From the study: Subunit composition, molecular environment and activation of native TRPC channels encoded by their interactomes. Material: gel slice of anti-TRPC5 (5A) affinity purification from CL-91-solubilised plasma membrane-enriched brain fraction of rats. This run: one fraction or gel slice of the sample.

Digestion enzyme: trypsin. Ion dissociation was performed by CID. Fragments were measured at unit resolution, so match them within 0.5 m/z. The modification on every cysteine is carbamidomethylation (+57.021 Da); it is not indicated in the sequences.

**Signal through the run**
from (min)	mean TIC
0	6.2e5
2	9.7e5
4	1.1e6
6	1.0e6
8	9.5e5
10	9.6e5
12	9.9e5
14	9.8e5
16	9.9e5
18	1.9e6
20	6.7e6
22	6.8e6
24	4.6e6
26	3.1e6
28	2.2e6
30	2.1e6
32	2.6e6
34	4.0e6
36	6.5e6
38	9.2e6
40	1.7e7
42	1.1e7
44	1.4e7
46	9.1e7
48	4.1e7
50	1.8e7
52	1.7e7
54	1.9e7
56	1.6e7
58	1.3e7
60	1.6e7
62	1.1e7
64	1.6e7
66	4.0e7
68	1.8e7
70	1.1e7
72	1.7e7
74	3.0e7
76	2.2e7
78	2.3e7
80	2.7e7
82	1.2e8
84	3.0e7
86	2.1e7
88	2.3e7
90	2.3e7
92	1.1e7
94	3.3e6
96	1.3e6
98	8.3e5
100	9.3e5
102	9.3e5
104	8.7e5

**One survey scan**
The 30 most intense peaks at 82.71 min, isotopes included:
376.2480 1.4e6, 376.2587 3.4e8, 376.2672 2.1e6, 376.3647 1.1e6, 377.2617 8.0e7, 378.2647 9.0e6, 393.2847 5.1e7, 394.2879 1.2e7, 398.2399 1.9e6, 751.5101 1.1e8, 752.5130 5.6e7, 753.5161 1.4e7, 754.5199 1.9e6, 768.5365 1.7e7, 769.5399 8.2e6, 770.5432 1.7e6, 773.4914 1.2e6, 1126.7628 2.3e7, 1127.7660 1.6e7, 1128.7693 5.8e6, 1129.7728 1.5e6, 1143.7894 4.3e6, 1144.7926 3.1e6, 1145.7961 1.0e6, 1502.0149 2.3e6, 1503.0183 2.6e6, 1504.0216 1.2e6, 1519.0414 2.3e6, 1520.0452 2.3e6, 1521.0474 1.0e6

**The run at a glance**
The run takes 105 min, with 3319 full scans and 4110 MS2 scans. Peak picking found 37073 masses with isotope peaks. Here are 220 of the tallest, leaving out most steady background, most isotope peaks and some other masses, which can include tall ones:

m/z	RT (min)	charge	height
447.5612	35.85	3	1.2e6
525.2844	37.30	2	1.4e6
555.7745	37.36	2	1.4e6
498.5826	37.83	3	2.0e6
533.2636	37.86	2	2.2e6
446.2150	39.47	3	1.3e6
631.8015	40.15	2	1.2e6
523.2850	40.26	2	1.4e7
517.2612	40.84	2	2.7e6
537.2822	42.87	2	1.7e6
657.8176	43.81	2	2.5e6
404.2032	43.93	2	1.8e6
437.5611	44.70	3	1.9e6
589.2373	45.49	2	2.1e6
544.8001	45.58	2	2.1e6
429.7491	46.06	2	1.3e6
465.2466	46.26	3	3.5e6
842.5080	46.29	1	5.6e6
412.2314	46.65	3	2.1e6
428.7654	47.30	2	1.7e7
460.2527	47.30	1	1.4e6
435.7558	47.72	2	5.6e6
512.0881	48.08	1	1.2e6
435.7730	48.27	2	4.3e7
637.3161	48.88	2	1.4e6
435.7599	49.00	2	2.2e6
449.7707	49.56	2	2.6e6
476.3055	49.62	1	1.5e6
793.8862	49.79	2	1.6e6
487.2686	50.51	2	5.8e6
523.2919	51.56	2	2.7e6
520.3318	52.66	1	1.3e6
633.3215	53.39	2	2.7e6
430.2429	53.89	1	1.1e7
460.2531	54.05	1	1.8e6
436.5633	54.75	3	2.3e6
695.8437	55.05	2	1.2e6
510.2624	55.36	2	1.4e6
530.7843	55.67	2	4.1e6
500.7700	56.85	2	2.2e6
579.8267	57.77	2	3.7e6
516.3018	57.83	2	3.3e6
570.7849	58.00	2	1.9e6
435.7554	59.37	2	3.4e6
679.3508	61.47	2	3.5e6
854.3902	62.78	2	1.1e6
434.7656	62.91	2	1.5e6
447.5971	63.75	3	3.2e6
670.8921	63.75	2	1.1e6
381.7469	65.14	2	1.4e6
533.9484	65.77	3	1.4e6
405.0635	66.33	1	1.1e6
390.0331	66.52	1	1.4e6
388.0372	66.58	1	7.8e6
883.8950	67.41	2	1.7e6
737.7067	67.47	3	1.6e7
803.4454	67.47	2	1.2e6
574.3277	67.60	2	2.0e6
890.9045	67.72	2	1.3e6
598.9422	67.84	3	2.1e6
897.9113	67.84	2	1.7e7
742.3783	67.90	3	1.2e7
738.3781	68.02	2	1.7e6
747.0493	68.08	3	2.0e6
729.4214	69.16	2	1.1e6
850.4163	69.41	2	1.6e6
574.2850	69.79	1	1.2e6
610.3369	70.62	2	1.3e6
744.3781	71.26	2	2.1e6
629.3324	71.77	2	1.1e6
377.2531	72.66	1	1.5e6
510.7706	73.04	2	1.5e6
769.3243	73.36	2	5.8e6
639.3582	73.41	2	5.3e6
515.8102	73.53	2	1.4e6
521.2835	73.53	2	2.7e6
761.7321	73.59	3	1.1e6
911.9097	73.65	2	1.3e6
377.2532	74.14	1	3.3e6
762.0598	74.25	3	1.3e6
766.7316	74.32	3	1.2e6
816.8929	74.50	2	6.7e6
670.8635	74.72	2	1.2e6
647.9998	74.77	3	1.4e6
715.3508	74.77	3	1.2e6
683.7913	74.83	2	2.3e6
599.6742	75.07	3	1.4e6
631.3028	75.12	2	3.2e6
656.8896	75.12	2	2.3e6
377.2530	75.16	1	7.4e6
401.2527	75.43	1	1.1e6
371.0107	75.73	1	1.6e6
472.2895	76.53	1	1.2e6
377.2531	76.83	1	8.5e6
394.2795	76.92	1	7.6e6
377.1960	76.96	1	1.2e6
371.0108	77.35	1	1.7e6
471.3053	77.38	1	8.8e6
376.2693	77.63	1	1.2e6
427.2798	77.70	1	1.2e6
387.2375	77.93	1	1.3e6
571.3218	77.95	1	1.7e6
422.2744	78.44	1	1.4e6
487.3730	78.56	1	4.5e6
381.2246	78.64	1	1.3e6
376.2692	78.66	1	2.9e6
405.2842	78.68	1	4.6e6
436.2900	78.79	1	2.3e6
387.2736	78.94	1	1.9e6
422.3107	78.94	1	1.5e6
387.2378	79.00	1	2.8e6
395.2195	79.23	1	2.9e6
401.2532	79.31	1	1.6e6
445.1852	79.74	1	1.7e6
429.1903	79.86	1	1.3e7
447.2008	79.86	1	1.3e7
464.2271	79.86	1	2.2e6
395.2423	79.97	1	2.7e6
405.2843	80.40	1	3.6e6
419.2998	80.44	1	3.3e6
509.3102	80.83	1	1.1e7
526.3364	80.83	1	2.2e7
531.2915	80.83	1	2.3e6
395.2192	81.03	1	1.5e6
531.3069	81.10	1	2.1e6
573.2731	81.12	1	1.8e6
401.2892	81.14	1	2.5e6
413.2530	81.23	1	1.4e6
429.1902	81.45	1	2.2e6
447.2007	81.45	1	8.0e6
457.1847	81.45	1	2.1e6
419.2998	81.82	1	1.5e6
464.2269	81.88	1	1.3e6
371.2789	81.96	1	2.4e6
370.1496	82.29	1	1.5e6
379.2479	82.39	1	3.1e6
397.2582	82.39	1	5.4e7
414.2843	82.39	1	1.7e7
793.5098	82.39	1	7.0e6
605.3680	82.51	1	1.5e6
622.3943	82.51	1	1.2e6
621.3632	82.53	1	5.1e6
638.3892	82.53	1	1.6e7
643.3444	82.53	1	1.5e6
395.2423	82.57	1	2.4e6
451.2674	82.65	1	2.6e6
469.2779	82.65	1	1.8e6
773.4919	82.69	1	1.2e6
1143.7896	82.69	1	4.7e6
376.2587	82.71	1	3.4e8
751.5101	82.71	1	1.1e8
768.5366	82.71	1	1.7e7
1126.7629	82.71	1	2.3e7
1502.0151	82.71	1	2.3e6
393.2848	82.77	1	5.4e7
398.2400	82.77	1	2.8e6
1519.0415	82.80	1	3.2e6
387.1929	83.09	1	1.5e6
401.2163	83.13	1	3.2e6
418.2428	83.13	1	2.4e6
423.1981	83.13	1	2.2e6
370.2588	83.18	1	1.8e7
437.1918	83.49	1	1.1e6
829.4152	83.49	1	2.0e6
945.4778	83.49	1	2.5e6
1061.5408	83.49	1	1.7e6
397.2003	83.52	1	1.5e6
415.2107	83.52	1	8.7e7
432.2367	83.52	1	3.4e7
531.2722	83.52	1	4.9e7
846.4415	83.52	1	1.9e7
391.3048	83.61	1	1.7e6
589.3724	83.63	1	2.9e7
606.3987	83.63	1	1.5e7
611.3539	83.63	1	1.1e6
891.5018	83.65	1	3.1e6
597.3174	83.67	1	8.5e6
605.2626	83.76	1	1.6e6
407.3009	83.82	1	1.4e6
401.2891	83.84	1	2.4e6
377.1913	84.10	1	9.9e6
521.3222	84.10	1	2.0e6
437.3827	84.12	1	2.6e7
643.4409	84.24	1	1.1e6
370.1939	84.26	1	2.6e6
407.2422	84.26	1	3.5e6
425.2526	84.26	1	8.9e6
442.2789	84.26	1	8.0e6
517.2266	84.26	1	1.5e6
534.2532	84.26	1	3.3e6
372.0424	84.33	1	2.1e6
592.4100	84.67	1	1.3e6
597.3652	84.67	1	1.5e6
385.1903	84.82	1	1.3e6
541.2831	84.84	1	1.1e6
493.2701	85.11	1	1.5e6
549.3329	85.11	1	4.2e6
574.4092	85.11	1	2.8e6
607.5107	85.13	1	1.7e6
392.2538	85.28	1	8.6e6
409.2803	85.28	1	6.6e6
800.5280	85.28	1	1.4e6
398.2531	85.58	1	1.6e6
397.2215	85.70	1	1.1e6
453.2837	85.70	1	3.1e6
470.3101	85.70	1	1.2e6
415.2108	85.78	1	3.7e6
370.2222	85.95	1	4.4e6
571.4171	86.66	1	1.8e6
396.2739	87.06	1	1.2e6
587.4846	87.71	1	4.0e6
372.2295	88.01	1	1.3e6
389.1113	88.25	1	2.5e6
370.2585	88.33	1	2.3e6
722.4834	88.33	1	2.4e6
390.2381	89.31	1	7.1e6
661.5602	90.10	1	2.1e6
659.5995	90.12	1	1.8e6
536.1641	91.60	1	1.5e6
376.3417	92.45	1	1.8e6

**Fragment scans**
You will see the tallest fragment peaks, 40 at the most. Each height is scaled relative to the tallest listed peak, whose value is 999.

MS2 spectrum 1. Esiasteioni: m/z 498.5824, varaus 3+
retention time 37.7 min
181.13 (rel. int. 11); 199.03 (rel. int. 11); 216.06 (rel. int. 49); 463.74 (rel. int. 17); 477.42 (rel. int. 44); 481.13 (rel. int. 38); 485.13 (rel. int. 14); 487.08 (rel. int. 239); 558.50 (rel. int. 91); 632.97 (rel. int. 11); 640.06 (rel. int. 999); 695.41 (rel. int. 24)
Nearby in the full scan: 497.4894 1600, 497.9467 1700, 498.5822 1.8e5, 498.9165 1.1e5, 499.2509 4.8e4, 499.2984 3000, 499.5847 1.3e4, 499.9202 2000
Candidate: SQYEQLAEQNRK 0.60
Protein: Keratin, type I cytoskeletal 10 (KRT10, P13645, Homo sapiens) (or a close relative), a common contaminant, if the peptide is right
Marked peaks:
181.13 (rel. int. 11) = n/a; 199.03 (rel. int. 11) = n/a; 216.06 (rel. int. 49) = b2; 463.74 (rel. int. 17) = n/a; 477.42 (rel. int. 44) = n/a; 481.13 (rel. int. 38) = n/a; 485.13 (rel. int. 14) = n/a; 487.08 (rel. int. 239) = n/a; 558.50 (rel. int. 91) = y9(2+); 632.97 (rel. int. 11) = n/a; 640.06 (rel. int. 999) = y10(2+); 695.41 (rel. int. 24) = n/a

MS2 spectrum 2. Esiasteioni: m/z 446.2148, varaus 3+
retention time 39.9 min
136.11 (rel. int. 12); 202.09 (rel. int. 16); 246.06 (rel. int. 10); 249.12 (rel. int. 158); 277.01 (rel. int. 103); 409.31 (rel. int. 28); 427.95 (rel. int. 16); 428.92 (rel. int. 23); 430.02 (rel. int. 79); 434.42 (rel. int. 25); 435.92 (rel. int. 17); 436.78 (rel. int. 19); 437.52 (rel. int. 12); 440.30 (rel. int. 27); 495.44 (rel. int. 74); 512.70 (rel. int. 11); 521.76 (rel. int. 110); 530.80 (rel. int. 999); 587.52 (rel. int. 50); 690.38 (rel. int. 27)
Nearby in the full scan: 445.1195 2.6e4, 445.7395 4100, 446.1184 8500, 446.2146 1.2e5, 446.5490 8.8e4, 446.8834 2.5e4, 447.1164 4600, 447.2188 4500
Candidate: YLATASTMDHAR 0.90
Protein: Myelin basic protein (Mbp, P02688)
Marked peaks:
136.11 (rel. int. 12) = n/a; 202.09 (rel. int. 16) = n/a; 246.06 (rel. int. 10) = n/a; 249.12 (rel. int. 158) = a2; 277.01 (rel. int. 103) = b2; 409.31 (rel. int. 28) = y7(2+); 427.95 (rel. int. 16) = n/a; 428.92 (rel. int. 23) = n/a; 430.02 (rel. int. 79) = n/a; 434.42 (rel. int. 25) = n/a; 435.92 (rel. int. 17) = n/a; 436.78 (rel. int. 19) = n/a; 437.52 (rel. int. 12) = n/a; 440.30 (rel. int. 27) = prec-18(3+); 495.44 (rel. int. 74) = y9(2+); 512.70 (rel. int. 11) = n/a; 521.76 (rel. int. 110) = y10-18(2+); 530.80 (rel. int. 999) = y10(2+); 587.52 (rel. int. 50) = y11(2+); 690.38 (rel. int. 27) = b7-18

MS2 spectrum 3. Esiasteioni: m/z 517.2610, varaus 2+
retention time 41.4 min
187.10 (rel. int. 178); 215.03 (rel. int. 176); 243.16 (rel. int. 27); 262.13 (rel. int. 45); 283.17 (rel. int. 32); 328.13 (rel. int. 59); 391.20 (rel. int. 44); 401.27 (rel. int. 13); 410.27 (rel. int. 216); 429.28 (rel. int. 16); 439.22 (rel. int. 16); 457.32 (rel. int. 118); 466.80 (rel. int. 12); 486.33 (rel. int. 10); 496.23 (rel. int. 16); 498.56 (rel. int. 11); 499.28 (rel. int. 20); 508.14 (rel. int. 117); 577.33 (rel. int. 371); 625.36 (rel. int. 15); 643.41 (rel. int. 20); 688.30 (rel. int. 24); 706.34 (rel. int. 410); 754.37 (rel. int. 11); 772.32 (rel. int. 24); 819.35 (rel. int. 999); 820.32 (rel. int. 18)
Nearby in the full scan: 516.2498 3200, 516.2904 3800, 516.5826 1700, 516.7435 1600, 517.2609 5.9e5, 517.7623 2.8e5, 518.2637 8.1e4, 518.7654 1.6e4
Candidate: TLLEGEESR 0.99
Protein: Keratin, type II cytoskeletal 1 (KRT1, P04264, Homo sapiens) (or a close relative), a common contaminant
Marked peaks:
187.10 (rel. int. 178) = a2; 215.03 (rel. int. 176) = b2; 243.16 (rel. int. 27) = n/a; 262.13 (rel. int. 45) = y2; 283.17 (rel. int. 32) = n/a; 328.13 (rel. int. 59) = b3; 391.20 (rel. int. 44) = y3; 401.27 (rel. int. 13) = n/a; 410.27 (rel. int. 216) = y7(2+); 429.28 (rel. int. 16) = n/a; 439.22 (rel. int. 16) = n/a; 457.32 (rel. int. 118) = b4; 466.80 (rel. int. 12) = n/a; 486.33 (rel. int. 10) = n/a; 496.23 (rel. int. 16) = n/a; 498.56 (rel. int. 11) = n/a; 499.28 (rel. int. 20) = n/a; 508.14 (rel. int. 117) = prec-18(2+); 577.33 (rel. int. 371) = y5; 625.36 (rel. int. 15) = b6-18; 643.41 (rel. int. 20) = b6; 688.30 (rel. int. 24) = y6-18; 706.34 (rel. int. 410) = y6; 754.37 (rel. int. 11) = b7-18; 772.32 (rel. int. 24) = b7; 819.35 (rel. int. 999) = y7; 820.32 (rel. int. 18) = y7 13C

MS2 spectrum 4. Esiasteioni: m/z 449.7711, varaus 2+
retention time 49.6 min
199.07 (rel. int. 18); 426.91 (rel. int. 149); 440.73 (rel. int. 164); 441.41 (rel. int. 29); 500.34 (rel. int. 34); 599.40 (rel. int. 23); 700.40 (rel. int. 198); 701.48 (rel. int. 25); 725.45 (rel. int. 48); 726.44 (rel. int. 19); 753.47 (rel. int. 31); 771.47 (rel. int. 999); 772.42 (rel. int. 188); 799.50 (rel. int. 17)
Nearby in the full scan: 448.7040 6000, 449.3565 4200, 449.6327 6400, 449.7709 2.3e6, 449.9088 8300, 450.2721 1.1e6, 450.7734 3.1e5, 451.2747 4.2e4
Candidate: VLSVDIPR 0.90
Protein: S1 RNA-binding domain-containing protein 1 (Srbd1, D4A9B0)
Marked peaks:
199.07 (rel. int. 18) = n/a; 426.91 (rel. int. 149) = n/a; 440.73 (rel. int. 164) = prec-18(2+); 441.41 (rel. int. 29) = n/a; 500.34 (rel. int. 34) = y4; 599.40 (rel. int. 23) = n/a; 700.40 (rel. int. 198) = n/a; 701.48 (rel. int. 25) = n/a; 725.45 (rel. int. 48) = n/a; 726.44 (rel. int. 19) = n/a; 753.47 (rel. int. 31) = n/a; 771.47 (rel. int. 999) = n/a; 772.42 (rel. int. 188) = n/a; 799.50 (rel. int. 17) = y7

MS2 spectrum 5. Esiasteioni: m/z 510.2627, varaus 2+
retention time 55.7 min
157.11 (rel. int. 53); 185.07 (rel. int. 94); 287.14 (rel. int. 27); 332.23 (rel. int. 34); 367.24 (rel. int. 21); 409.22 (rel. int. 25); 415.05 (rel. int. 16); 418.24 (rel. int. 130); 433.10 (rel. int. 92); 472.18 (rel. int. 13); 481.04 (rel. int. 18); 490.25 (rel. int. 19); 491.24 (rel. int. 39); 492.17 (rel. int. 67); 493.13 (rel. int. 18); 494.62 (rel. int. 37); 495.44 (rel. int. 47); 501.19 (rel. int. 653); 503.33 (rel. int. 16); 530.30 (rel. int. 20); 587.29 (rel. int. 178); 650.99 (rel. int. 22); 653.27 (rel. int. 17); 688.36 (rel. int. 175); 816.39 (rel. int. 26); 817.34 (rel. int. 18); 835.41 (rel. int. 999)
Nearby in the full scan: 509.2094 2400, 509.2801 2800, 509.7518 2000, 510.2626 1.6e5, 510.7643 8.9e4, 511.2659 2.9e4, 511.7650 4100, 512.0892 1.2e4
Candidate: AIFTGYYGK 0.99
Protein: 2',3'-cyclic-nucleotide 3'-phosphodiesterase (Cnp, P13233)
Marked peaks:
157.11 (rel. int. 53) = a2; 185.07 (rel. int. 94) = b2; 287.14 (rel. int. 27) = n/a; 332.23 (rel. int. 34) = b3; 367.24 (rel. int. 21) = y3; 409.22 (rel. int. 25) = y7-18(2+); 415.05 (rel. int. 16) = n/a; 418.24 (rel. int. 130) = y7(2+); 433.10 (rel. int. 92) = b4; 472.18 (rel. int. 13) = n/a; 481.04 (rel. int. 18) = n/a; 490.25 (rel. int. 19) = b5; 491.24 (rel. int. 39) = n/a; 492.17 (rel. int. 67) = n/a; 493.13 (rel. int. 18) = n/a; 494.62 (rel. int. 37) = n/a; 495.44 (rel. int. 47) = n/a; 501.19 (rel. int. 653) = prec-18(2+); 503.33 (rel. int. 16) = n/a; 530.30 (rel. int. 20) = y4; 587.29 (rel. int. 178) = y5; 650.99 (rel. int. 22) = n/a; 653.27 (rel. int. 17) = b6; 688.36 (rel. int. 175) = y6; 816.39 (rel. int. 26) = b7; 817.34 (rel. int. 18) = n/a; 835.41 (rel. int. 999) = y7

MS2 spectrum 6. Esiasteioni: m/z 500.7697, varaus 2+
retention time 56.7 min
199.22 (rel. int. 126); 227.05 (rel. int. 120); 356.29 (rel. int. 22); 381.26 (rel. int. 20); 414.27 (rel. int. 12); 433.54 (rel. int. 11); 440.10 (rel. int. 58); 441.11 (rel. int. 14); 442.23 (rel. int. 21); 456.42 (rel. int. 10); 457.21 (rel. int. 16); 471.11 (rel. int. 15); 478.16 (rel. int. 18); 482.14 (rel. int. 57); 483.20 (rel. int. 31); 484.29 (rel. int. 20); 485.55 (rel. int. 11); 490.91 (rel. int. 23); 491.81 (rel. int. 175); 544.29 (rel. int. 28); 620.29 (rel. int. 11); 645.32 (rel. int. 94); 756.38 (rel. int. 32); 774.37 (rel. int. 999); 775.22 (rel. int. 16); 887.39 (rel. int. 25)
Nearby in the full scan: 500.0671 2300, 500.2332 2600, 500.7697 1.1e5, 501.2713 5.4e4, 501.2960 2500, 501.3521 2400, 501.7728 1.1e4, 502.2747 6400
Candidate: LIETYFSK 0.99
Protein: Myelin proteolipid protein (Plp1, P60203)
Marked peaks:
199.22 (rel. int. 126) = a2; 227.05 (rel. int. 120) = b2; 356.29 (rel. int. 22) = b3; 381.26 (rel. int. 20) = n/a; 414.27 (rel. int. 12) = n/a; 433.54 (rel. int. 11) = n/a; 440.10 (rel. int. 58) = n/a; 441.11 (rel. int. 14) = n/a; 442.23 (rel. int. 21) = n/a; 456.42 (rel. int. 10) = n/a; 457.21 (rel. int. 16) = b4; 471.11 (rel. int. 15) = n/a; 478.16 (rel. int. 18) = n/a; 482.14 (rel. int. 57) = n/a; 483.20 (rel. int. 31) = n/a; 484.29 (rel. int. 20) = n/a; 485.55 (rel. int. 11) = n/a; 490.91 (rel. int. 23) = n/a; 491.81 (rel. int. 175) = prec-18(2+); 544.29 (rel. int. 28) = y4; 620.29 (rel. int. 11) = b5; 645.32 (rel. int. 94) = y5; 756.38 (rel. int. 32) = y6-18; 774.37 (rel. int. 999) = y6; 775.22 (rel. int. 16) = y6 13C; 887.39 (rel. int. 25) = y7

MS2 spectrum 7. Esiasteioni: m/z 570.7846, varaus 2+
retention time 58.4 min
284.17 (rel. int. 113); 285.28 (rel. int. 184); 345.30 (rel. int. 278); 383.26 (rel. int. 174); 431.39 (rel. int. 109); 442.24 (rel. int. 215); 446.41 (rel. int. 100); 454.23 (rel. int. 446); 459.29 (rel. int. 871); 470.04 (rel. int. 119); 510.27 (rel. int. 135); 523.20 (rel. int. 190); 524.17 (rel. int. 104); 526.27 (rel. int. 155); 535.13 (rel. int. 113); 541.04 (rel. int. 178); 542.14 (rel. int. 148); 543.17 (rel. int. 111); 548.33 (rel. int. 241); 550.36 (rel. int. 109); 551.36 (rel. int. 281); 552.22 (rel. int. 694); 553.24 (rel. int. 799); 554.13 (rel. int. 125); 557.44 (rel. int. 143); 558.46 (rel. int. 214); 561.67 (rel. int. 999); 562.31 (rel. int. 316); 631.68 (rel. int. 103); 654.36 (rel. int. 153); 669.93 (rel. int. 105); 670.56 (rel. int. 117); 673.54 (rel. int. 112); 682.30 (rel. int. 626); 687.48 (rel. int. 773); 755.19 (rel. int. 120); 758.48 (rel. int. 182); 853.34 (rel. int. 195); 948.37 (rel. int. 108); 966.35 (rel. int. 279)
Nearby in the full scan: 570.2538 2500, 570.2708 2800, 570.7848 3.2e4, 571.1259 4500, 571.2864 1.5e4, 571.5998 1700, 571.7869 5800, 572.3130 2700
Candidate: (-17.03)-QGVDADINGLR 0.99
Protein: Keratin, type I cytoskeletal 9 (KRT9, P35527, Homo sapiens) (or a close relative), a common contaminant
Marked peaks:
284.17 (rel. int. 113) = n/a; 285.28 (rel. int. 184) = n/a; 345.30 (rel. int. 278) = y3; 383.26 (rel. int. 174) = b4; 431.39 (rel. int. 109) = n/a; 442.24 (rel. int. 215) = y4-17; 446.41 (rel. int. 100) = n/a; 454.23 (rel. int. 446) = b5; 459.29 (rel. int. 871) = y4; 470.04 (rel. int. 119) = n/a; 510.27 (rel. int. 135) = n/a; 523.20 (rel. int. 190) = n/a; 524.17 (rel. int. 104) = n/a; 526.27 (rel. int. 155) = n/a; 535.13 (rel. int. 113) = n/a; 541.04 (rel. int. 178) = n/a; 542.14 (rel. int. 148) = n/a; 543.17 (rel. int. 111) = n/a; 548.33 (rel. int. 241) = n/a; 550.36 (rel. int. 109) = n/a; 551.36 (rel. int. 281) = n/a; 552.22 (rel. int. 694) = b6-17; 553.24 (rel. int. 799) = n/a; 554.13 (rel. int. 125) = n/a; 557.44 (rel. int. 143) = n/a; 558.46 (rel. int. 214) = n/a; 561.67 (rel. int. 999) = prec-18(2+); 562.31 (rel. int. 316) = n/a; 631.68 (rel. int. 103) = n/a; 654.36 (rel. int. 153) = a7; 669.93 (rel. int. 105) = n/a; 670.56 (rel. int. 117) = n/a; 673.54 (rel. int. 112) = n/a; 682.30 (rel. int. 626) = b7; 687.48 (rel. int. 773) = y6; 755.19 (rel. int. 120) = n/a; 758.48 (rel. int. 182) = y7; 853.34 (rel. int. 195) = b9; 948.37 (rel. int. 108) = n/a; 966.35 (rel. int. 279) = b10

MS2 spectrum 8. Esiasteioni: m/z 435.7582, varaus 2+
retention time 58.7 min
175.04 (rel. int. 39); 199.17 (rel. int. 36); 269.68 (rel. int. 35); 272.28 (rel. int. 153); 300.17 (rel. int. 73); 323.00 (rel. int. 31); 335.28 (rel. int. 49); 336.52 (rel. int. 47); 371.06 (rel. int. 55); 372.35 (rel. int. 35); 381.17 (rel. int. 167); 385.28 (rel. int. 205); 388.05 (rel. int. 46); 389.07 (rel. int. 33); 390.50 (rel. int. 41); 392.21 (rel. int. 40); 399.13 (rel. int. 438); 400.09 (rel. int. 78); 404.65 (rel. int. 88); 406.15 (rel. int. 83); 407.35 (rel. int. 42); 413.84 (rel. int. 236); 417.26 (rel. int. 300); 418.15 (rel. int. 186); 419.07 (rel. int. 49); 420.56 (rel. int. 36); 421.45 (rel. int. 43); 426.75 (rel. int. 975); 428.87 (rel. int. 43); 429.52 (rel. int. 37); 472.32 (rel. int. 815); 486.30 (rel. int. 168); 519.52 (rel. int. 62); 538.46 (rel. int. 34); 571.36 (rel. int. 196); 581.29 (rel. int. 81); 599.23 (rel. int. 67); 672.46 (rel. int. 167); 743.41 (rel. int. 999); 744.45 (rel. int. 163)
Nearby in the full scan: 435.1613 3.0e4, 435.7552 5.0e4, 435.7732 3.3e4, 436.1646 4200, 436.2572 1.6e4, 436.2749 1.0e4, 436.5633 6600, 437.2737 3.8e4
Candidate: AVVESLPR 0.75; else AVEVSLPR 0.05
Protein: E3 ubiquitin-protein ligase RNF181 (Rnf181, Q6AXU4), if the peptide is right
Marked peaks (best match):
175.04 (rel. int. 39) = y1; 199.17 (rel. int. 36) = n/a; 269.68 (rel. int. 35) = n/a; 272.28 (rel. int. 153) = y2; 300.17 (rel. int. 73) = n/a; 323.00 (rel. int. 31) = n/a; 335.28 (rel. int. 49) = n/a; 336.52 (rel. int. 47) = n/a; 371.06 (rel. int. 55) = n/a; 372.35 (rel. int. 35) = n/a; 381.17 (rel. int. 167) = b4-18; 385.28 (rel. int. 205) = y3; 388.05 (rel. int. 46) = n/a; 389.07 (rel. int. 33) = n/a; 390.50 (rel. int. 41) = n/a; 392.21 (rel. int. 40) = n/a; 399.13 (rel. int. 438) = b4; 400.09 (rel. int. 78) = b4 13C; 404.65 (rel. int. 88) = n/a; 406.15 (rel. int. 83) = n/a; 407.35 (rel. int. 42) = n/a; 413.84 (rel. int. 236) = n/a; 417.26 (rel. int. 300) = n/a; 418.15 (rel. int. 186) = n/a; 419.07 (rel. int. 49) = n/a; 420.56 (rel. int. 36) = n/a; 421.45 (rel. int. 43) = n/a; 426.75 (rel. int. 975) = prec-18(2+); 428.87 (rel. int. 43) = n/a; 429.52 (rel. int. 37) = n/a; 472.32 (rel. int. 815) = y4; 486.30 (rel. int. 168) = b5; 519.52 (rel. int. 62) = n/a; 538.46 (rel. int. 34) = n/a; 571.36 (rel. int. 196) = a6; 581.29 (rel. int. 81) = b6-18; 599.23 (rel. int. 67) = b6; 672.46 (rel. int. 167) = n/a; 743.41 (rel. int. 999) = n/a; 744.45 (rel. int. 163) = n/a

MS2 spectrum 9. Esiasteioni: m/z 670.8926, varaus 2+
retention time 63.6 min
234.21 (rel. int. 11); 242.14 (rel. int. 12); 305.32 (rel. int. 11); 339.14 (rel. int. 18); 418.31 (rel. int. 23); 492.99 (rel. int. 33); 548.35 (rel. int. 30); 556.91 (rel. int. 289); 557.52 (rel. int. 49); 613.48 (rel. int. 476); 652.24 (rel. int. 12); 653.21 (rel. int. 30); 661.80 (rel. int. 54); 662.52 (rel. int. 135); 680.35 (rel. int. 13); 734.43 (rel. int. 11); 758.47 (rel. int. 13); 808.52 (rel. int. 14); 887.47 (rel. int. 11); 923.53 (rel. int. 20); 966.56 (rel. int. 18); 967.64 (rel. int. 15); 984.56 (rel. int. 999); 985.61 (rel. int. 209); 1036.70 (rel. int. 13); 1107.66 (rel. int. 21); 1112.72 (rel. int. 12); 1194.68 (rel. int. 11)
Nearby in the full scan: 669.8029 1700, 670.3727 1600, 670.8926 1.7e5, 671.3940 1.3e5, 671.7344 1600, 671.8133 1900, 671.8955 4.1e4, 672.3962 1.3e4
Candidate: DLKPENLLLASK 0.99
Protein: Calcium/calmodulin-dependent protein kinase type II subunit alpha (Camk2a, P11275) (or a close relative)
Marked peaks:
234.21 (rel. int. 11) = y2; 242.14 (rel. int. 12) = n/a; 305.32 (rel. int. 11) = n/a; 339.14 (rel. int. 18) = n/a; 418.31 (rel. int. 23) = y4; 492.99 (rel. int. 33) = y9(2+); 548.35 (rel. int. 30) = n/a; 556.91 (rel. int. 289) = y10(2+); 557.52 (rel. int. 49) = n/a; 613.48 (rel. int. 476) = y11(2+); 652.24 (rel. int. 12) = n/a; 653.21 (rel. int. 30) = n/a; 661.80 (rel. int. 54) = prec-18(2+); 662.52 (rel. int. 135) = n/a; 680.35 (rel. int. 13) = b6-17; 734.43 (rel. int. 11) = n/a; 758.47 (rel. int. 13) = n/a; 808.52 (rel. int. 14) = n/a; 887.47 (rel. int. 11) = n/a; 923.53 (rel. int. 20) = b8; 966.56 (rel. int. 18) = y9-18; 967.64 (rel. int. 15) = n/a; 984.56 (rel. int. 999) = y9; 985.61 (rel. int. 209) = y9 13C; 1036.70 (rel. int. 13) = b9; 1107.66 (rel. int. 21) = b10; 1112.72 (rel. int. 12) = n/a; 1194.68 (rel. int. 11) = b11

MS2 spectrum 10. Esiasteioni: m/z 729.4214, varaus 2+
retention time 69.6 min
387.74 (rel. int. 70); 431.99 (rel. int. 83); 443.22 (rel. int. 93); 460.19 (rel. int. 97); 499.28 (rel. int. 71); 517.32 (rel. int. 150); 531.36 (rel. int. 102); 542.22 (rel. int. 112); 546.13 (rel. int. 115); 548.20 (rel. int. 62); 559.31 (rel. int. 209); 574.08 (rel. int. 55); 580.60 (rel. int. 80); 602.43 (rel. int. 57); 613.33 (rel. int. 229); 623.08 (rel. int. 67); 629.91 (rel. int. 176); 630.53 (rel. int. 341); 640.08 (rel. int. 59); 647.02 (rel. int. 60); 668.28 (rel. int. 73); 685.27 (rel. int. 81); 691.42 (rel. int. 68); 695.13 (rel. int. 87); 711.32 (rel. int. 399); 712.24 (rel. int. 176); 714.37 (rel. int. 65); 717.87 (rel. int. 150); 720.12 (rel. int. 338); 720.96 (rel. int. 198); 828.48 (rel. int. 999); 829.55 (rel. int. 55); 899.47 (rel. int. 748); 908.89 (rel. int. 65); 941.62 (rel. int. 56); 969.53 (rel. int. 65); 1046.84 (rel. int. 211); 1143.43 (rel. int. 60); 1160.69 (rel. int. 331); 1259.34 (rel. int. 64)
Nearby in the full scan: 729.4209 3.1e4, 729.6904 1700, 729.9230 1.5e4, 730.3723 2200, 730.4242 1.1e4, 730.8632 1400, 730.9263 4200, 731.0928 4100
Candidate: VVVNFAPTIQEIK 0.99
Protein: Neuronal growth regulator 1 (Negr1, Q9Z0J8)
Marked peaks:
387.74 (rel. int. 70) = n/a; 431.99 (rel. int. 83) = n/a; 443.22 (rel. int. 93) = n/a; 460.19 (rel. int. 97) = n/a; 499.28 (rel. int. 71) = y4-18; 517.32 (rel. int. 150) = y4; 531.36 (rel. int. 102) = a5; 542.22 (rel. int. 112) = b5-17; 546.13 (rel. int. 115) = n/a; 548.20 (rel. int. 62) = n/a; 559.31 (rel. int. 209) = b5; 574.08 (rel. int. 55) = n/a; 580.60 (rel. int. 80) = n/a; 602.43 (rel. int. 57) = a6; 613.33 (rel. int. 229) = b6-17 or y5-17; 623.08 (rel. int. 67) = n/a; 629.91 (rel. int. 176) = n/a; 630.53 (rel. int. 341) = n/a; 640.08 (rel. int. 59) = n/a; 647.02 (rel. int. 60) = n/a; 668.28 (rel. int. 73) = n/a; 685.27 (rel. int. 81) = n/a; 691.42 (rel. int. 68) = n/a; 695.13 (rel. int. 87) = n/a; 711.32 (rel. int. 399) = n/a; 712.24 (rel. int. 176) = n/a; 714.37 (rel. int. 65) = y6-17; 717.87 (rel. int. 150) = n/a; 720.12 (rel. int. 338) = prec-18(2+); 720.96 (rel. int. 198) = n/a; 828.48 (rel. int. 999) = y7; 829.55 (rel. int. 55) = y7 13C; 899.47 (rel. int. 748) = y8; 908.89 (rel. int. 65) = n/a; 941.62 (rel. int. 56) = b9; 969.53 (rel. int. 65) = n/a; 1046.84 (rel. int. 211) = y9; 1143.43 (rel. int. 60) = n/a; 1160.69 (rel. int. 331) = y10; 1259.34 (rel. int. 64) = n/a

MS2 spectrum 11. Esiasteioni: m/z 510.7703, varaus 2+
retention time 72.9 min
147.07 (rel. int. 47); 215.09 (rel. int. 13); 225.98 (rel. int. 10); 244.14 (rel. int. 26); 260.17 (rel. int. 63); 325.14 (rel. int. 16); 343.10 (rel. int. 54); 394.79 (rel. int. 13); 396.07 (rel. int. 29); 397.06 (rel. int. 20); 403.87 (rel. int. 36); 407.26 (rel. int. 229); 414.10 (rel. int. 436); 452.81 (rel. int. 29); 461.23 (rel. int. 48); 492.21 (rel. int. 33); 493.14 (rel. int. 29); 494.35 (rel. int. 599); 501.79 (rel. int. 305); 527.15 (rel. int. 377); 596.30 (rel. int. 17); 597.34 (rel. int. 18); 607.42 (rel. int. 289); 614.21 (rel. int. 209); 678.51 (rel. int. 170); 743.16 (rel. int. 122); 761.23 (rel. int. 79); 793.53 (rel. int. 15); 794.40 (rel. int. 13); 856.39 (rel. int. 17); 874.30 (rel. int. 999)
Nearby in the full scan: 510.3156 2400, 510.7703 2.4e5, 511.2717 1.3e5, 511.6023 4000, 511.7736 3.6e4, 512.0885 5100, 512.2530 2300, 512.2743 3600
Candidate: (+42.01)-GDQALSFLK 0.99
Protein: ADP/ATP translocase 1 (Slc25a4, Q05962)
Marked peaks:
147.07 (rel. int. 47) = y1; 215.09 (rel. int. 13) = n/a; 225.98 (rel. int. 10) = n/a; 244.14 (rel. int. 26) = n/a; 260.17 (rel. int. 63) = y2; 325.14 (rel. int. 16) = n/a; 343.10 (rel. int. 54) = b3; 394.79 (rel. int. 13) = n/a; 396.07 (rel. int. 29) = b4-18; 397.06 (rel. int. 20) = n/a; 403.87 (rel. int. 36) = y7(2+); 407.26 (rel. int. 229) = y3; 414.10 (rel. int. 436) = b4; 452.81 (rel. int. 29) = n/a; 461.23 (rel. int. 48) = y8(2+); 492.21 (rel. int. 33) = n/a; 493.14 (rel. int. 29) = n/a; 494.35 (rel. int. 599) = y4; 501.79 (rel. int. 305) = prec-18(2+); 527.15 (rel. int. 377) = b5; 596.30 (rel. int. 17) = n/a; 597.34 (rel. int. 18) = n/a; 607.42 (rel. int. 289) = y5; 614.21 (rel. int. 209) = b6; 678.51 (rel. int. 170) = y6; 743.16 (rel. int. 122) = b7-18; 761.23 (rel. int. 79) = b7; 793.53 (rel. int. 15) = n/a; 794.40 (rel. int. 13) = n/a; 856.39 (rel. int. 17) = b8-18; 874.30 (rel. int. 999) = b8

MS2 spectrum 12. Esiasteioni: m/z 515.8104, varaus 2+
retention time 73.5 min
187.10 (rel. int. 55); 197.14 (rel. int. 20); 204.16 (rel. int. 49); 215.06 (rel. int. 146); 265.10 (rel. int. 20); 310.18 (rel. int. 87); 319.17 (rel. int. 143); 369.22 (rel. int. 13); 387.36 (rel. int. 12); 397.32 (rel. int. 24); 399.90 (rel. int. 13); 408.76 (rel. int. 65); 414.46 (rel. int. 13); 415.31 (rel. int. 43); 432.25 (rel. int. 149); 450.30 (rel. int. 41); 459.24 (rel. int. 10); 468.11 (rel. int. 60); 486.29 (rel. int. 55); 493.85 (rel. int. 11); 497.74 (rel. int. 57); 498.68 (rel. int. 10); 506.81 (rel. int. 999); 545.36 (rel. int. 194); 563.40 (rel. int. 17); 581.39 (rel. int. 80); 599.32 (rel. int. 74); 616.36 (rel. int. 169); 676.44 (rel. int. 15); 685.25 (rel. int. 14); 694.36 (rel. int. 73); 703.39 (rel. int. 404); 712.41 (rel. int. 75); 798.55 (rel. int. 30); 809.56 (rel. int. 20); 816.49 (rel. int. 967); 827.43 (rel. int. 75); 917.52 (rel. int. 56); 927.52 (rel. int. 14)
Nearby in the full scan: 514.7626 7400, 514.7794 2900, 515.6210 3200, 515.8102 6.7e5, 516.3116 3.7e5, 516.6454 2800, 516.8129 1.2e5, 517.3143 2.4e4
Candidate: LTLSALLDGK 0.70; else LTLSALIDGK 0.30
Protein: Non-selective voltage-gated ion channel VDAC1 (Vdac1, Q9Z2L0) (or a close relative)
Marked peaks (best match):
187.10 (rel. int. 55) = n/a; 197.14 (rel. int. 20) = b2-18; 204.16 (rel. int. 49) = y2; 215.06 (rel. int. 146) = b2; 265.10 (rel. int. 20) = n/a; 310.18 (rel. int. 87) = b3-18; 319.17 (rel. int. 143) = y3; 369.22 (rel. int. 13) = n/a; 387.36 (rel. int. 12) = n/a; 397.32 (rel. int. 24) = b4-18; 399.90 (rel. int. 13) = n/a; 408.76 (rel. int. 65) = y8(2+); 414.46 (rel. int. 13) = n/a; 415.31 (rel. int. 43) = n/a; 432.25 (rel. int. 149) = y4; 450.30 (rel. int. 41) = y9-18(2+); 459.24 (rel. int. 10) = n/a; 468.11 (rel. int. 60) = n/a; 486.29 (rel. int. 55) = b5; 493.85 (rel. int. 11) = n/a; 497.74 (rel. int. 57) = n/a; 498.68 (rel. int. 10) = n/a; 506.81 (rel. int. 999) = prec-18(2+); 545.36 (rel. int. 194) = y5; 563.40 (rel. int. 17) = n/a; 581.39 (rel. int. 80) = b6-18; 599.32 (rel. int. 74) = n/a; 616.36 (rel. int. 169) = y6; 676.44 (rel. int. 15) = n/a; 685.25 (rel. int. 14) = n/a; 694.36 (rel. int. 73) = b7-18; 703.39 (rel. int. 404) = y7; 712.41 (rel. int. 75) = b7; 798.55 (rel. int. 30) = y8-18; 809.56 (rel. int. 20) = n/a; 816.49 (rel. int. 967) = y8; 827.43 (rel. int. 75) = b8; 917.52 (rel. int. 56) = y9; 927.52 (rel. int. 14) = n/a

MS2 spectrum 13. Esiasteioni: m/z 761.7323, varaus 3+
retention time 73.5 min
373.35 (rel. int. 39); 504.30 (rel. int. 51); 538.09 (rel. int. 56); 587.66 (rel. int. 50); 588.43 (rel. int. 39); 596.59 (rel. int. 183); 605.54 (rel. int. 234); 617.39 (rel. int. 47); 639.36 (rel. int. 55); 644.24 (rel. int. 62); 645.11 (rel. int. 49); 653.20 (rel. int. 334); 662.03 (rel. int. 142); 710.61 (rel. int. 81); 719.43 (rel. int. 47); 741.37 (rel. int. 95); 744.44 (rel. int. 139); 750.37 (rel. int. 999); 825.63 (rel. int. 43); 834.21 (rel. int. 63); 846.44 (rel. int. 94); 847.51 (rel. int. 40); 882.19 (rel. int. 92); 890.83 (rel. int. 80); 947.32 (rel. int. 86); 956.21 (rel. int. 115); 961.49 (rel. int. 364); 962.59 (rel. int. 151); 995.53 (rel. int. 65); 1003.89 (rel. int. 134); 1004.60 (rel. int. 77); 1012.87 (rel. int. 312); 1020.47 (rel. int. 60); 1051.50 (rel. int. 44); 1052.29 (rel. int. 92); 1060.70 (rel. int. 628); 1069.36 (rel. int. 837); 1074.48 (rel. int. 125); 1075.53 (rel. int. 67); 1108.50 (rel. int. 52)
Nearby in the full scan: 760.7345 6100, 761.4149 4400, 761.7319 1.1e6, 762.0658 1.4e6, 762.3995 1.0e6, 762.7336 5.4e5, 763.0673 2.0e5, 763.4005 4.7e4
Candidate: IITHPNFNGNTLDNDIMLIK 0.99
Protein: Trypsin (P00761, Sus scrofa), a common contaminant
Marked peaks:
373.35 (rel. int. 39) = y3; 504.30 (rel. int. 51) = y4; 538.09 (rel. int. 56) = n/a; 587.66 (rel. int. 50) = n/a; 588.43 (rel. int. 39) = n/a; 596.59 (rel. int. 183) = n/a; 605.54 (rel. int. 234) = b11(2+); 617.39 (rel. int. 47) = y5; 639.36 (rel. int. 55) = n/a; 644.24 (rel. int. 62) = n/a; 645.11 (rel. int. 49) = n/a; 653.20 (rel. int. 334) = n/a; 662.03 (rel. int. 142) = b12(2+); 710.61 (rel. int. 81) = b13-18(2+); 719.43 (rel. int. 47) = b13(2+); 741.37 (rel. int. 95) = n/a; 744.44 (rel. int. 139) = n/a; 750.37 (rel. int. 999) = n/a; 825.63 (rel. int. 43) = n/a; 834.21 (rel. int. 63) = b15(2+); 846.44 (rel. int. 94) = y7; 847.51 (rel. int. 40) = y7 13C; 882.19 (rel. int. 92) = n/a; 890.83 (rel. int. 80) = n/a; 947.32 (rel. int. 86) = b17-18(2+) or b17-17(2+); 956.21 (rel. int. 115) = b17(2+); 961.49 (rel. int. 364) = y8; 962.59 (rel. int. 151) = y8 13C; 995.53 (rel. int. 65) = n/a; 1003.89 (rel. int. 134) = b18-18(2+) or b18-17(2+); 1004.60 (rel. int. 77) = n/a; 1012.87 (rel. int. 312) = b18(2+); 1020.47 (rel. int. 60) = n/a; 1051.50 (rel. int. 44) = n/a; 1052.29 (rel. int. 92) = n/a; 1060.70 (rel. int. 628) = n/a; 1069.36 (rel. int. 837) = b19(2+); 1074.48 (rel. int. 125) = y9; 1075.53 (rel. int. 67) = y9 13C; 1108.50 (rel. int. 52) = b10

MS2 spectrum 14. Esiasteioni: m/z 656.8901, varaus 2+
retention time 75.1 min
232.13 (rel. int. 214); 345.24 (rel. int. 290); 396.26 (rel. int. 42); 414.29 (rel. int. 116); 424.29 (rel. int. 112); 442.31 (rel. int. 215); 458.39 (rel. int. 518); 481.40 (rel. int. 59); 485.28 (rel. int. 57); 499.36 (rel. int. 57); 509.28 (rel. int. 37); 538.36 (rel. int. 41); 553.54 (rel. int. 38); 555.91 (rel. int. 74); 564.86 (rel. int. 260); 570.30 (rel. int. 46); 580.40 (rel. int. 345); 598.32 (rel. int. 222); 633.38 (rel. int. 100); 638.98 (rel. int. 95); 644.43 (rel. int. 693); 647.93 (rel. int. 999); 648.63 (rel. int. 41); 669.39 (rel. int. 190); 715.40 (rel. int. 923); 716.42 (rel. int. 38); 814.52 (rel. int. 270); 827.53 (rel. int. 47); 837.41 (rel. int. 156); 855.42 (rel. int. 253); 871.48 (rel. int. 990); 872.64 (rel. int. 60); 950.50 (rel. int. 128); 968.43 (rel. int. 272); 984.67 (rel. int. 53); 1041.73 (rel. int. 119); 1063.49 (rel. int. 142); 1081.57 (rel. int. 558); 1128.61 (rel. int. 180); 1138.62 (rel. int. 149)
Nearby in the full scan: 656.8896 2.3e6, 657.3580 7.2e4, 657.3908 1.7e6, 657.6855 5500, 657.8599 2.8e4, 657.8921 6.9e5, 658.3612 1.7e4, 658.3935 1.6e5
Candidate: IASGLGVAWIIGR 0.99
Protein: Microsomal glutathione S-transferase 3 (Mgst3, D4ADS4)
Marked peaks:
232.13 (rel. int. 214) = y2; 345.24 (rel. int. 290) = y3; 396.26 (rel. int. 42) = n/a; 414.29 (rel. int. 116) = a5; 424.29 (rel. int. 112) = b5-18; 442.31 (rel. int. 215) = b5; 458.39 (rel. int. 518) = y4; 481.40 (rel. int. 59) = b6-18; 485.28 (rel. int. 57) = n/a; 499.36 (rel. int. 57) = b6; 509.28 (rel. int. 37) = n/a; 538.36 (rel. int. 41) = n/a; 553.54 (rel. int. 38) = n/a; 555.91 (rel. int. 74) = y11-18(2+); 564.86 (rel. int. 260) = y11(2+); 570.30 (rel. int. 46) = a7; 580.40 (rel. int. 345) = b7-18; 598.32 (rel. int. 222) = b7; 633.38 (rel. int. 100) = n/a; 638.98 (rel. int. 95) = n/a; 644.43 (rel. int. 693) = y5; 647.93 (rel. int. 999) = prec-18(2+); 648.63 (rel. int. 41) = n/a; 669.39 (rel. int. 190) = b8; 715.40 (rel. int. 923) = y6; 716.42 (rel. int. 38) = y6 13C; 814.52 (rel. int. 270) = y7; 827.53 (rel. int. 47) = a9; 837.41 (rel. int. 156) = b9-18; 855.42 (rel. int. 253) = b9; 871.48 (rel. int. 990) = y8; 872.64 (rel. int. 60) = y8 13C; 950.50 (rel. int. 128) = b10-18; 968.43 (rel. int. 272) = b10; 984.67 (rel. int. 53) = y9; 1041.73 (rel. int. 119) = y10; 1063.49 (rel. int. 142) = n/a; 1081.57 (rel. int. 558) = b11; 1128.61 (rel. int. 180) = y11; 1138.62 (rel. int. 149) = b12

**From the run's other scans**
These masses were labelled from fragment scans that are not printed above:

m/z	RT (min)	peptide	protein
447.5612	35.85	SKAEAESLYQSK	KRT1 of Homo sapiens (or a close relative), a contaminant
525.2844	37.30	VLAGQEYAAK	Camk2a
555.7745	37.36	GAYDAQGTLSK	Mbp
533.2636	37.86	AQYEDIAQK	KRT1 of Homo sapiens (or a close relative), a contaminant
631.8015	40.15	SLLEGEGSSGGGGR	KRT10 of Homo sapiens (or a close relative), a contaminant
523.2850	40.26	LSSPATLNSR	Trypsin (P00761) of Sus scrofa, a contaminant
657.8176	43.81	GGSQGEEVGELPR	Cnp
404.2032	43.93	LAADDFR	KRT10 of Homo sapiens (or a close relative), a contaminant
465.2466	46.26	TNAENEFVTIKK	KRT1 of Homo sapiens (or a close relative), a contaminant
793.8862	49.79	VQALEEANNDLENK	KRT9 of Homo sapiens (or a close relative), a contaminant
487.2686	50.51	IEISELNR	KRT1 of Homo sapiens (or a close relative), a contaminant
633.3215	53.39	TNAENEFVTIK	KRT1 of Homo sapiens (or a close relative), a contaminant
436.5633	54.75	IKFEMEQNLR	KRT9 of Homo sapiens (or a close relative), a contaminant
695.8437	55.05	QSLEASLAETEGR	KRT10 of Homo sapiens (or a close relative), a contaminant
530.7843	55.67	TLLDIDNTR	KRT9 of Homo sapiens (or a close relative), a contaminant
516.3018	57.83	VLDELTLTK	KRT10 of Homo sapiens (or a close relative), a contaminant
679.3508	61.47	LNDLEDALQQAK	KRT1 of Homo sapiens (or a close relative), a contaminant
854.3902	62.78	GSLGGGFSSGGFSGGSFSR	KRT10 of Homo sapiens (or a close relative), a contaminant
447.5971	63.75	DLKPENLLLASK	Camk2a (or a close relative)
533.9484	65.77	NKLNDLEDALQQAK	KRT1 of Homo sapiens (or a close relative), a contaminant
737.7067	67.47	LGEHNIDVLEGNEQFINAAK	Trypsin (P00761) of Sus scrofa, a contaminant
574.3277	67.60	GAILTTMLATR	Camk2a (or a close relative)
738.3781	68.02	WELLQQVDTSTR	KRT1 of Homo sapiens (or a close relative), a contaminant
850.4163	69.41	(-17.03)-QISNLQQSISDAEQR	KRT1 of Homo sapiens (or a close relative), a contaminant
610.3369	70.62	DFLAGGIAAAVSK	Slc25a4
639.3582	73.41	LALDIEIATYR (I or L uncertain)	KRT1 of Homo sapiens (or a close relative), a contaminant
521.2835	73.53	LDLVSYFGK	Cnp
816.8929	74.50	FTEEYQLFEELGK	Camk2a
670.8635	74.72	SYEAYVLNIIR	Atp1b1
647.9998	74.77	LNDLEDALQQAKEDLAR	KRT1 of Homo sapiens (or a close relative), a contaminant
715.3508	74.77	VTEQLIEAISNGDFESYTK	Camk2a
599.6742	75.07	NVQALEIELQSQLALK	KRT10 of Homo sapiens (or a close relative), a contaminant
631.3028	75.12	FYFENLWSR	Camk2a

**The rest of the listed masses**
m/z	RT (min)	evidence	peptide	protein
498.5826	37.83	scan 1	SQYEQLAEQNRK (uncertain)	KRT10 of Homo sapiens (or a close relative), a contaminant, if the peptide is right
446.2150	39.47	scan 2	YLATASTMDHAR	Mbp
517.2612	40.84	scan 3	TLLEGEESR	KRT1 of Homo sapiens (or a close relative), a contaminant
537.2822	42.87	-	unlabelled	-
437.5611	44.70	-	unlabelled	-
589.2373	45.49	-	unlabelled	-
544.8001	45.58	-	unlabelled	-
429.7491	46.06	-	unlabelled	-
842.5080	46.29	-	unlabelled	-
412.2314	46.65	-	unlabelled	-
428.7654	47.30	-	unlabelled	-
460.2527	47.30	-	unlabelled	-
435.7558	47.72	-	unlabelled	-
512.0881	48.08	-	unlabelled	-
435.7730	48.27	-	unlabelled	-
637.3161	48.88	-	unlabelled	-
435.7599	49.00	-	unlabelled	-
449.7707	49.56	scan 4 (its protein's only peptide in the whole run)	VLSVDIPR	Srbd1 (rests on one peptide)
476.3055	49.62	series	probably a PEG-type polymer or detergent, in a series 44.026 Da apart in neutral mass	-
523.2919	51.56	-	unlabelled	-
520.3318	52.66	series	probably a PEG-type polymer or detergent, in a series 44.026 Da apart in neutral mass	-
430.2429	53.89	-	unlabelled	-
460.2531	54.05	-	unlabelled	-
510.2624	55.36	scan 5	AIFTGYYGK	Cnp
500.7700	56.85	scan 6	LIETYFSK	Plp1
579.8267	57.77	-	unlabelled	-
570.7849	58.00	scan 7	(-17.03)-QGVDADINGLR	KRT9 of Homo sapiens (or a close relative), a contaminant
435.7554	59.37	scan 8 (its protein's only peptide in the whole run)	AVVESLPR (uncertain)	Rnf181, if the peptide is right (rests on one peptide)
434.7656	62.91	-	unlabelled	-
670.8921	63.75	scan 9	DLKPENLLLASK	Camk2a (or a close relative)
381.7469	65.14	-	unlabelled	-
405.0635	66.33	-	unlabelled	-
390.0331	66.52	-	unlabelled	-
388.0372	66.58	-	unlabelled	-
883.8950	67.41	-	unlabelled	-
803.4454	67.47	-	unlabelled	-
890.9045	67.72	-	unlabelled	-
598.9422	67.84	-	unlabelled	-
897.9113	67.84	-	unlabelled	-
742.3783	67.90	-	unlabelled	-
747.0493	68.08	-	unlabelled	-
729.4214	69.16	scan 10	VVVNFAPTIQEIK	Negr1
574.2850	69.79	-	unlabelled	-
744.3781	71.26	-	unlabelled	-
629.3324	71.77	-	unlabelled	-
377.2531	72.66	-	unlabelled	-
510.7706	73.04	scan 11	(+42.01)-GDQALSFLK	Slc25a4
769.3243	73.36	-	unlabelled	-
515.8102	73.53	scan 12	LTLSALLDGK (I or L uncertain)	Vdac1 (or a close relative)
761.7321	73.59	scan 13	IITHPNFNGNTLDNDIMLIK	Trypsin (P00761) of Sus scrofa, a contaminant
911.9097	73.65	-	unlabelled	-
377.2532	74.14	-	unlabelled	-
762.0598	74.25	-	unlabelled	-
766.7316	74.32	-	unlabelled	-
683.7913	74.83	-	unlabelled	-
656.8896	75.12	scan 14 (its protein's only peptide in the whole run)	IASGLGVAWIIGR	Mgst3 (rests on one peptide)
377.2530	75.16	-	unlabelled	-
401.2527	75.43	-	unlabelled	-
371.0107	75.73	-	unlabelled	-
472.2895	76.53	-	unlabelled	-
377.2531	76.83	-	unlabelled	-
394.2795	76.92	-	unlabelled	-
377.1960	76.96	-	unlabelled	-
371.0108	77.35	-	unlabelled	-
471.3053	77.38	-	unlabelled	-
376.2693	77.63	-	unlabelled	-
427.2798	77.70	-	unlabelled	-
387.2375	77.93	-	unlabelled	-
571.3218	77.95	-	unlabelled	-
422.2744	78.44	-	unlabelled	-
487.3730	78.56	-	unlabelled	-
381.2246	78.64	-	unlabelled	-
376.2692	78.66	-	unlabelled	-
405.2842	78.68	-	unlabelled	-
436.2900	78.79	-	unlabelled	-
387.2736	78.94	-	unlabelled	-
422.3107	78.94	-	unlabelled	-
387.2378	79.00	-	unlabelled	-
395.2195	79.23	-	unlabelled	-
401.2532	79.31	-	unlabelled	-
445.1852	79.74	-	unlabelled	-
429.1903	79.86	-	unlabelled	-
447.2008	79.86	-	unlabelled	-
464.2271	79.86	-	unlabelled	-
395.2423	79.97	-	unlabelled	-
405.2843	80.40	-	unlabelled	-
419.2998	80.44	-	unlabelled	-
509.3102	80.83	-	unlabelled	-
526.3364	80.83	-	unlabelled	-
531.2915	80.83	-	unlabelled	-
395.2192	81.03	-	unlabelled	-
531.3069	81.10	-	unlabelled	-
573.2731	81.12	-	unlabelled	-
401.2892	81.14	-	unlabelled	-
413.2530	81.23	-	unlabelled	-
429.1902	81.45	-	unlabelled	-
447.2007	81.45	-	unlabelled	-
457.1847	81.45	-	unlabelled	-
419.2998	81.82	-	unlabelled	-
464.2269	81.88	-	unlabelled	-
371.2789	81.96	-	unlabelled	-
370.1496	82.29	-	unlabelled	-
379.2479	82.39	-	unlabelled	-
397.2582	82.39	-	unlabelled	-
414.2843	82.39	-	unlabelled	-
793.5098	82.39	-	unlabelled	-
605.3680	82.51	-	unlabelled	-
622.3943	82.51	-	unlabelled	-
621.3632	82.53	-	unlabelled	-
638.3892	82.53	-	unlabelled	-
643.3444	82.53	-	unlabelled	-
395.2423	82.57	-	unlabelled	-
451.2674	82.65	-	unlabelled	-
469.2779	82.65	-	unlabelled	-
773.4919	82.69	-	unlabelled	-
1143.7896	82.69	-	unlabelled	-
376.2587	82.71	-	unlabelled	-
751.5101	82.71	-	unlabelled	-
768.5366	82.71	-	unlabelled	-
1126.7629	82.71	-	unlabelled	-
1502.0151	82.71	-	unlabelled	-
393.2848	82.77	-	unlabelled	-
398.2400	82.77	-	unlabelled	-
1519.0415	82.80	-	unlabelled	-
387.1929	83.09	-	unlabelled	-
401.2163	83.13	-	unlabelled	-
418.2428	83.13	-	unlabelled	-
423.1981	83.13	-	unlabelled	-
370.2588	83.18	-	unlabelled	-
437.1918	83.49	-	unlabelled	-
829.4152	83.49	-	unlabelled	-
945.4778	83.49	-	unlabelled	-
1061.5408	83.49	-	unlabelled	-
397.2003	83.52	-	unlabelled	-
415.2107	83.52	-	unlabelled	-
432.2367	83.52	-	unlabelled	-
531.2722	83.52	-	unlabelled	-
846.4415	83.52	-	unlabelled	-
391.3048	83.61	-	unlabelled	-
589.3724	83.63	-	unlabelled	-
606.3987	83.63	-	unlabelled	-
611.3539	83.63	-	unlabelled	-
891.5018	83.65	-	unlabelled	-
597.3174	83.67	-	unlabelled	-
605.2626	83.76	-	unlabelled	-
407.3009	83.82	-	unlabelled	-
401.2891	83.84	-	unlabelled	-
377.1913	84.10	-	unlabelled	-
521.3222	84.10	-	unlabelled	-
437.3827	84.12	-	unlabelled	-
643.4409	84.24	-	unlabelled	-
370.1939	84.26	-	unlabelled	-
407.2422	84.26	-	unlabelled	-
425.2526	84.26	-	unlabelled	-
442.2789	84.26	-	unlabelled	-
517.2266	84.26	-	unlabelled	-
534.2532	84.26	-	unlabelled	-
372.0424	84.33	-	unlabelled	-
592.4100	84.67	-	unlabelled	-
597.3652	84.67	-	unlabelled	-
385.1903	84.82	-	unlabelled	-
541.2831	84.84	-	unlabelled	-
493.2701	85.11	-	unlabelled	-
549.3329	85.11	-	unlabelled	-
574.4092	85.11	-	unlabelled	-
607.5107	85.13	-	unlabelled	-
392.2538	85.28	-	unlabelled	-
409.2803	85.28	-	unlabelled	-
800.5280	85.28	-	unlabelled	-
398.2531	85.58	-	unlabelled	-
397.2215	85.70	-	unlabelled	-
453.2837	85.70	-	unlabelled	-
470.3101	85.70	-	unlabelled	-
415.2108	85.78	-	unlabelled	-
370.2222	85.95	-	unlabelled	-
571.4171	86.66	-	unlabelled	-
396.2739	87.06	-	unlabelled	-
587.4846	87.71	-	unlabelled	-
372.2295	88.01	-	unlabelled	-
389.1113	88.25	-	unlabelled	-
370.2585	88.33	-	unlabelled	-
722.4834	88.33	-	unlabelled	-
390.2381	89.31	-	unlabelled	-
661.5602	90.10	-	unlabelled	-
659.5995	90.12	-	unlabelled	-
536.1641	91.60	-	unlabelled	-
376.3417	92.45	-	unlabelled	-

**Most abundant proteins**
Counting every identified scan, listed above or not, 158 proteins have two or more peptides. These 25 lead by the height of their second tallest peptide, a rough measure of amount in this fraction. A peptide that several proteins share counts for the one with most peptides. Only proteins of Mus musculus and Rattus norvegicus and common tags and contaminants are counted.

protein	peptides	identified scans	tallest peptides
Trypsin (P00761, Sus scrofa), a common contaminant	12	129	9.8e7 1.6e7 1.4e7
Keratin, type II cytoskeletal 1 (KRT1, P04264, Homo sapiens), a common contaminant	45	157	1.4e7 9.1e6 5.8e6
Keratin, type II cytoskeletal 2 epidermal (KRT2, P35908, Homo sapiens), a common contaminant	30	69	9.0e6 5.0e6 1.5e6
Myelin basic protein (Mbp, P02688)	12	90	1.2e7 4.7e6 2.3e6
Keratin, type I cytoskeletal 10 (KRT10, P13645, Homo sapiens), a common contaminant	35	92	3.5e6 3.3e6 2.1e6
Calcium/calmodulin-dependent protein kinase type II subunit alpha (Camk2a, P11275)	16	53	6.7e6 3.2e6 3.2e6
2',3'-cyclic-nucleotide 3'-phosphodiesterase (Cnp, P13233)	24	50	6.9e6 2.7e6 2.5e6
Keratin, type I cytoskeletal 9 (KRT9, P35527, Homo sapiens), a common contaminant	25	81	4.1e6 2.3e6 2.3e6
Actin, cytoplasmic 2 (Actg1, P63259)	17	47	2.1e6 1.6e6 1.4e6
ADP/ATP translocase 1 (Slc25a4, Q05962)	10	17	1.5e6 1.4e6 1.3e6
Non-selective voltage-gated ion channel VDAC1 (Vdac1, Q9Z2L0)	13	15	1.4e6 1.4e6 6.0e5
ADP/ATP translocase 2 (Slc25a5, Q09073)	17	25	2.4e6 1.3e6 1.2e6
Keratin, type I cytoskeletal 14 (KRT14, P02533, Homo sapiens), a common contaminant	22	32	8.4e5 8.4e5 4.0e5
Solute carrier family 25 member 3 (Slc25a3, P16036)	8	10	7.1e5 6.3e5 4.6e5
Myelin proteolipid protein (Plp1, P60203)	6	10	2.2e6 6.0e5 3.8e5
Tubulin alpha-1B chain (Tuba1b, Q6P9V9) (or a close relative)	14	71	9.6e5 5.8e5 4.4e5
Microtubule-associated protein RP/EB family member 2 (Mapre2, Q3B8Q0)	12	18	6.6e5 5.5e5 5.2e5
Keratin, type II cytoskeletal 5 (KRT5, P13647, Homo sapiens), a common contaminant	15	19	5.5e5 4.9e5 2.8e5
Gap junction alpha-1 protein (Gja1, P08050)	6	8	4.7e5 4.2e5 2.0e5
Mitochondrial 2-oxoglutarate/malate carrier protein (Slc25a11, P97700)	8	12	9.4e5 3.9e5 2.8e5
Cytochrome c oxidase subunit NDUFA4 (Ndufa4, Q62425, Mus musculus)	2	2	4.4e5 3.6e5
Glyceraldehyde-3-phosphate dehydrogenase (Gapdh, P04797)	10	16	6.9e5 3.5e5 2.7e5
Tubulin beta-5 chain (Tubb5, P69897)	14	101	3.1e5 3.0e5 2.8e5
ATP synthase F(1) complex subunit gamma, mitochondrial (Atp5f1c, P35435)	6	6	3.2e5 3.0e5 1.6e5
Non-selective voltage-gated ion channel VDAC2 (Vdac2, P81155)	7	7	3.7e5 2.7e5 1.8e5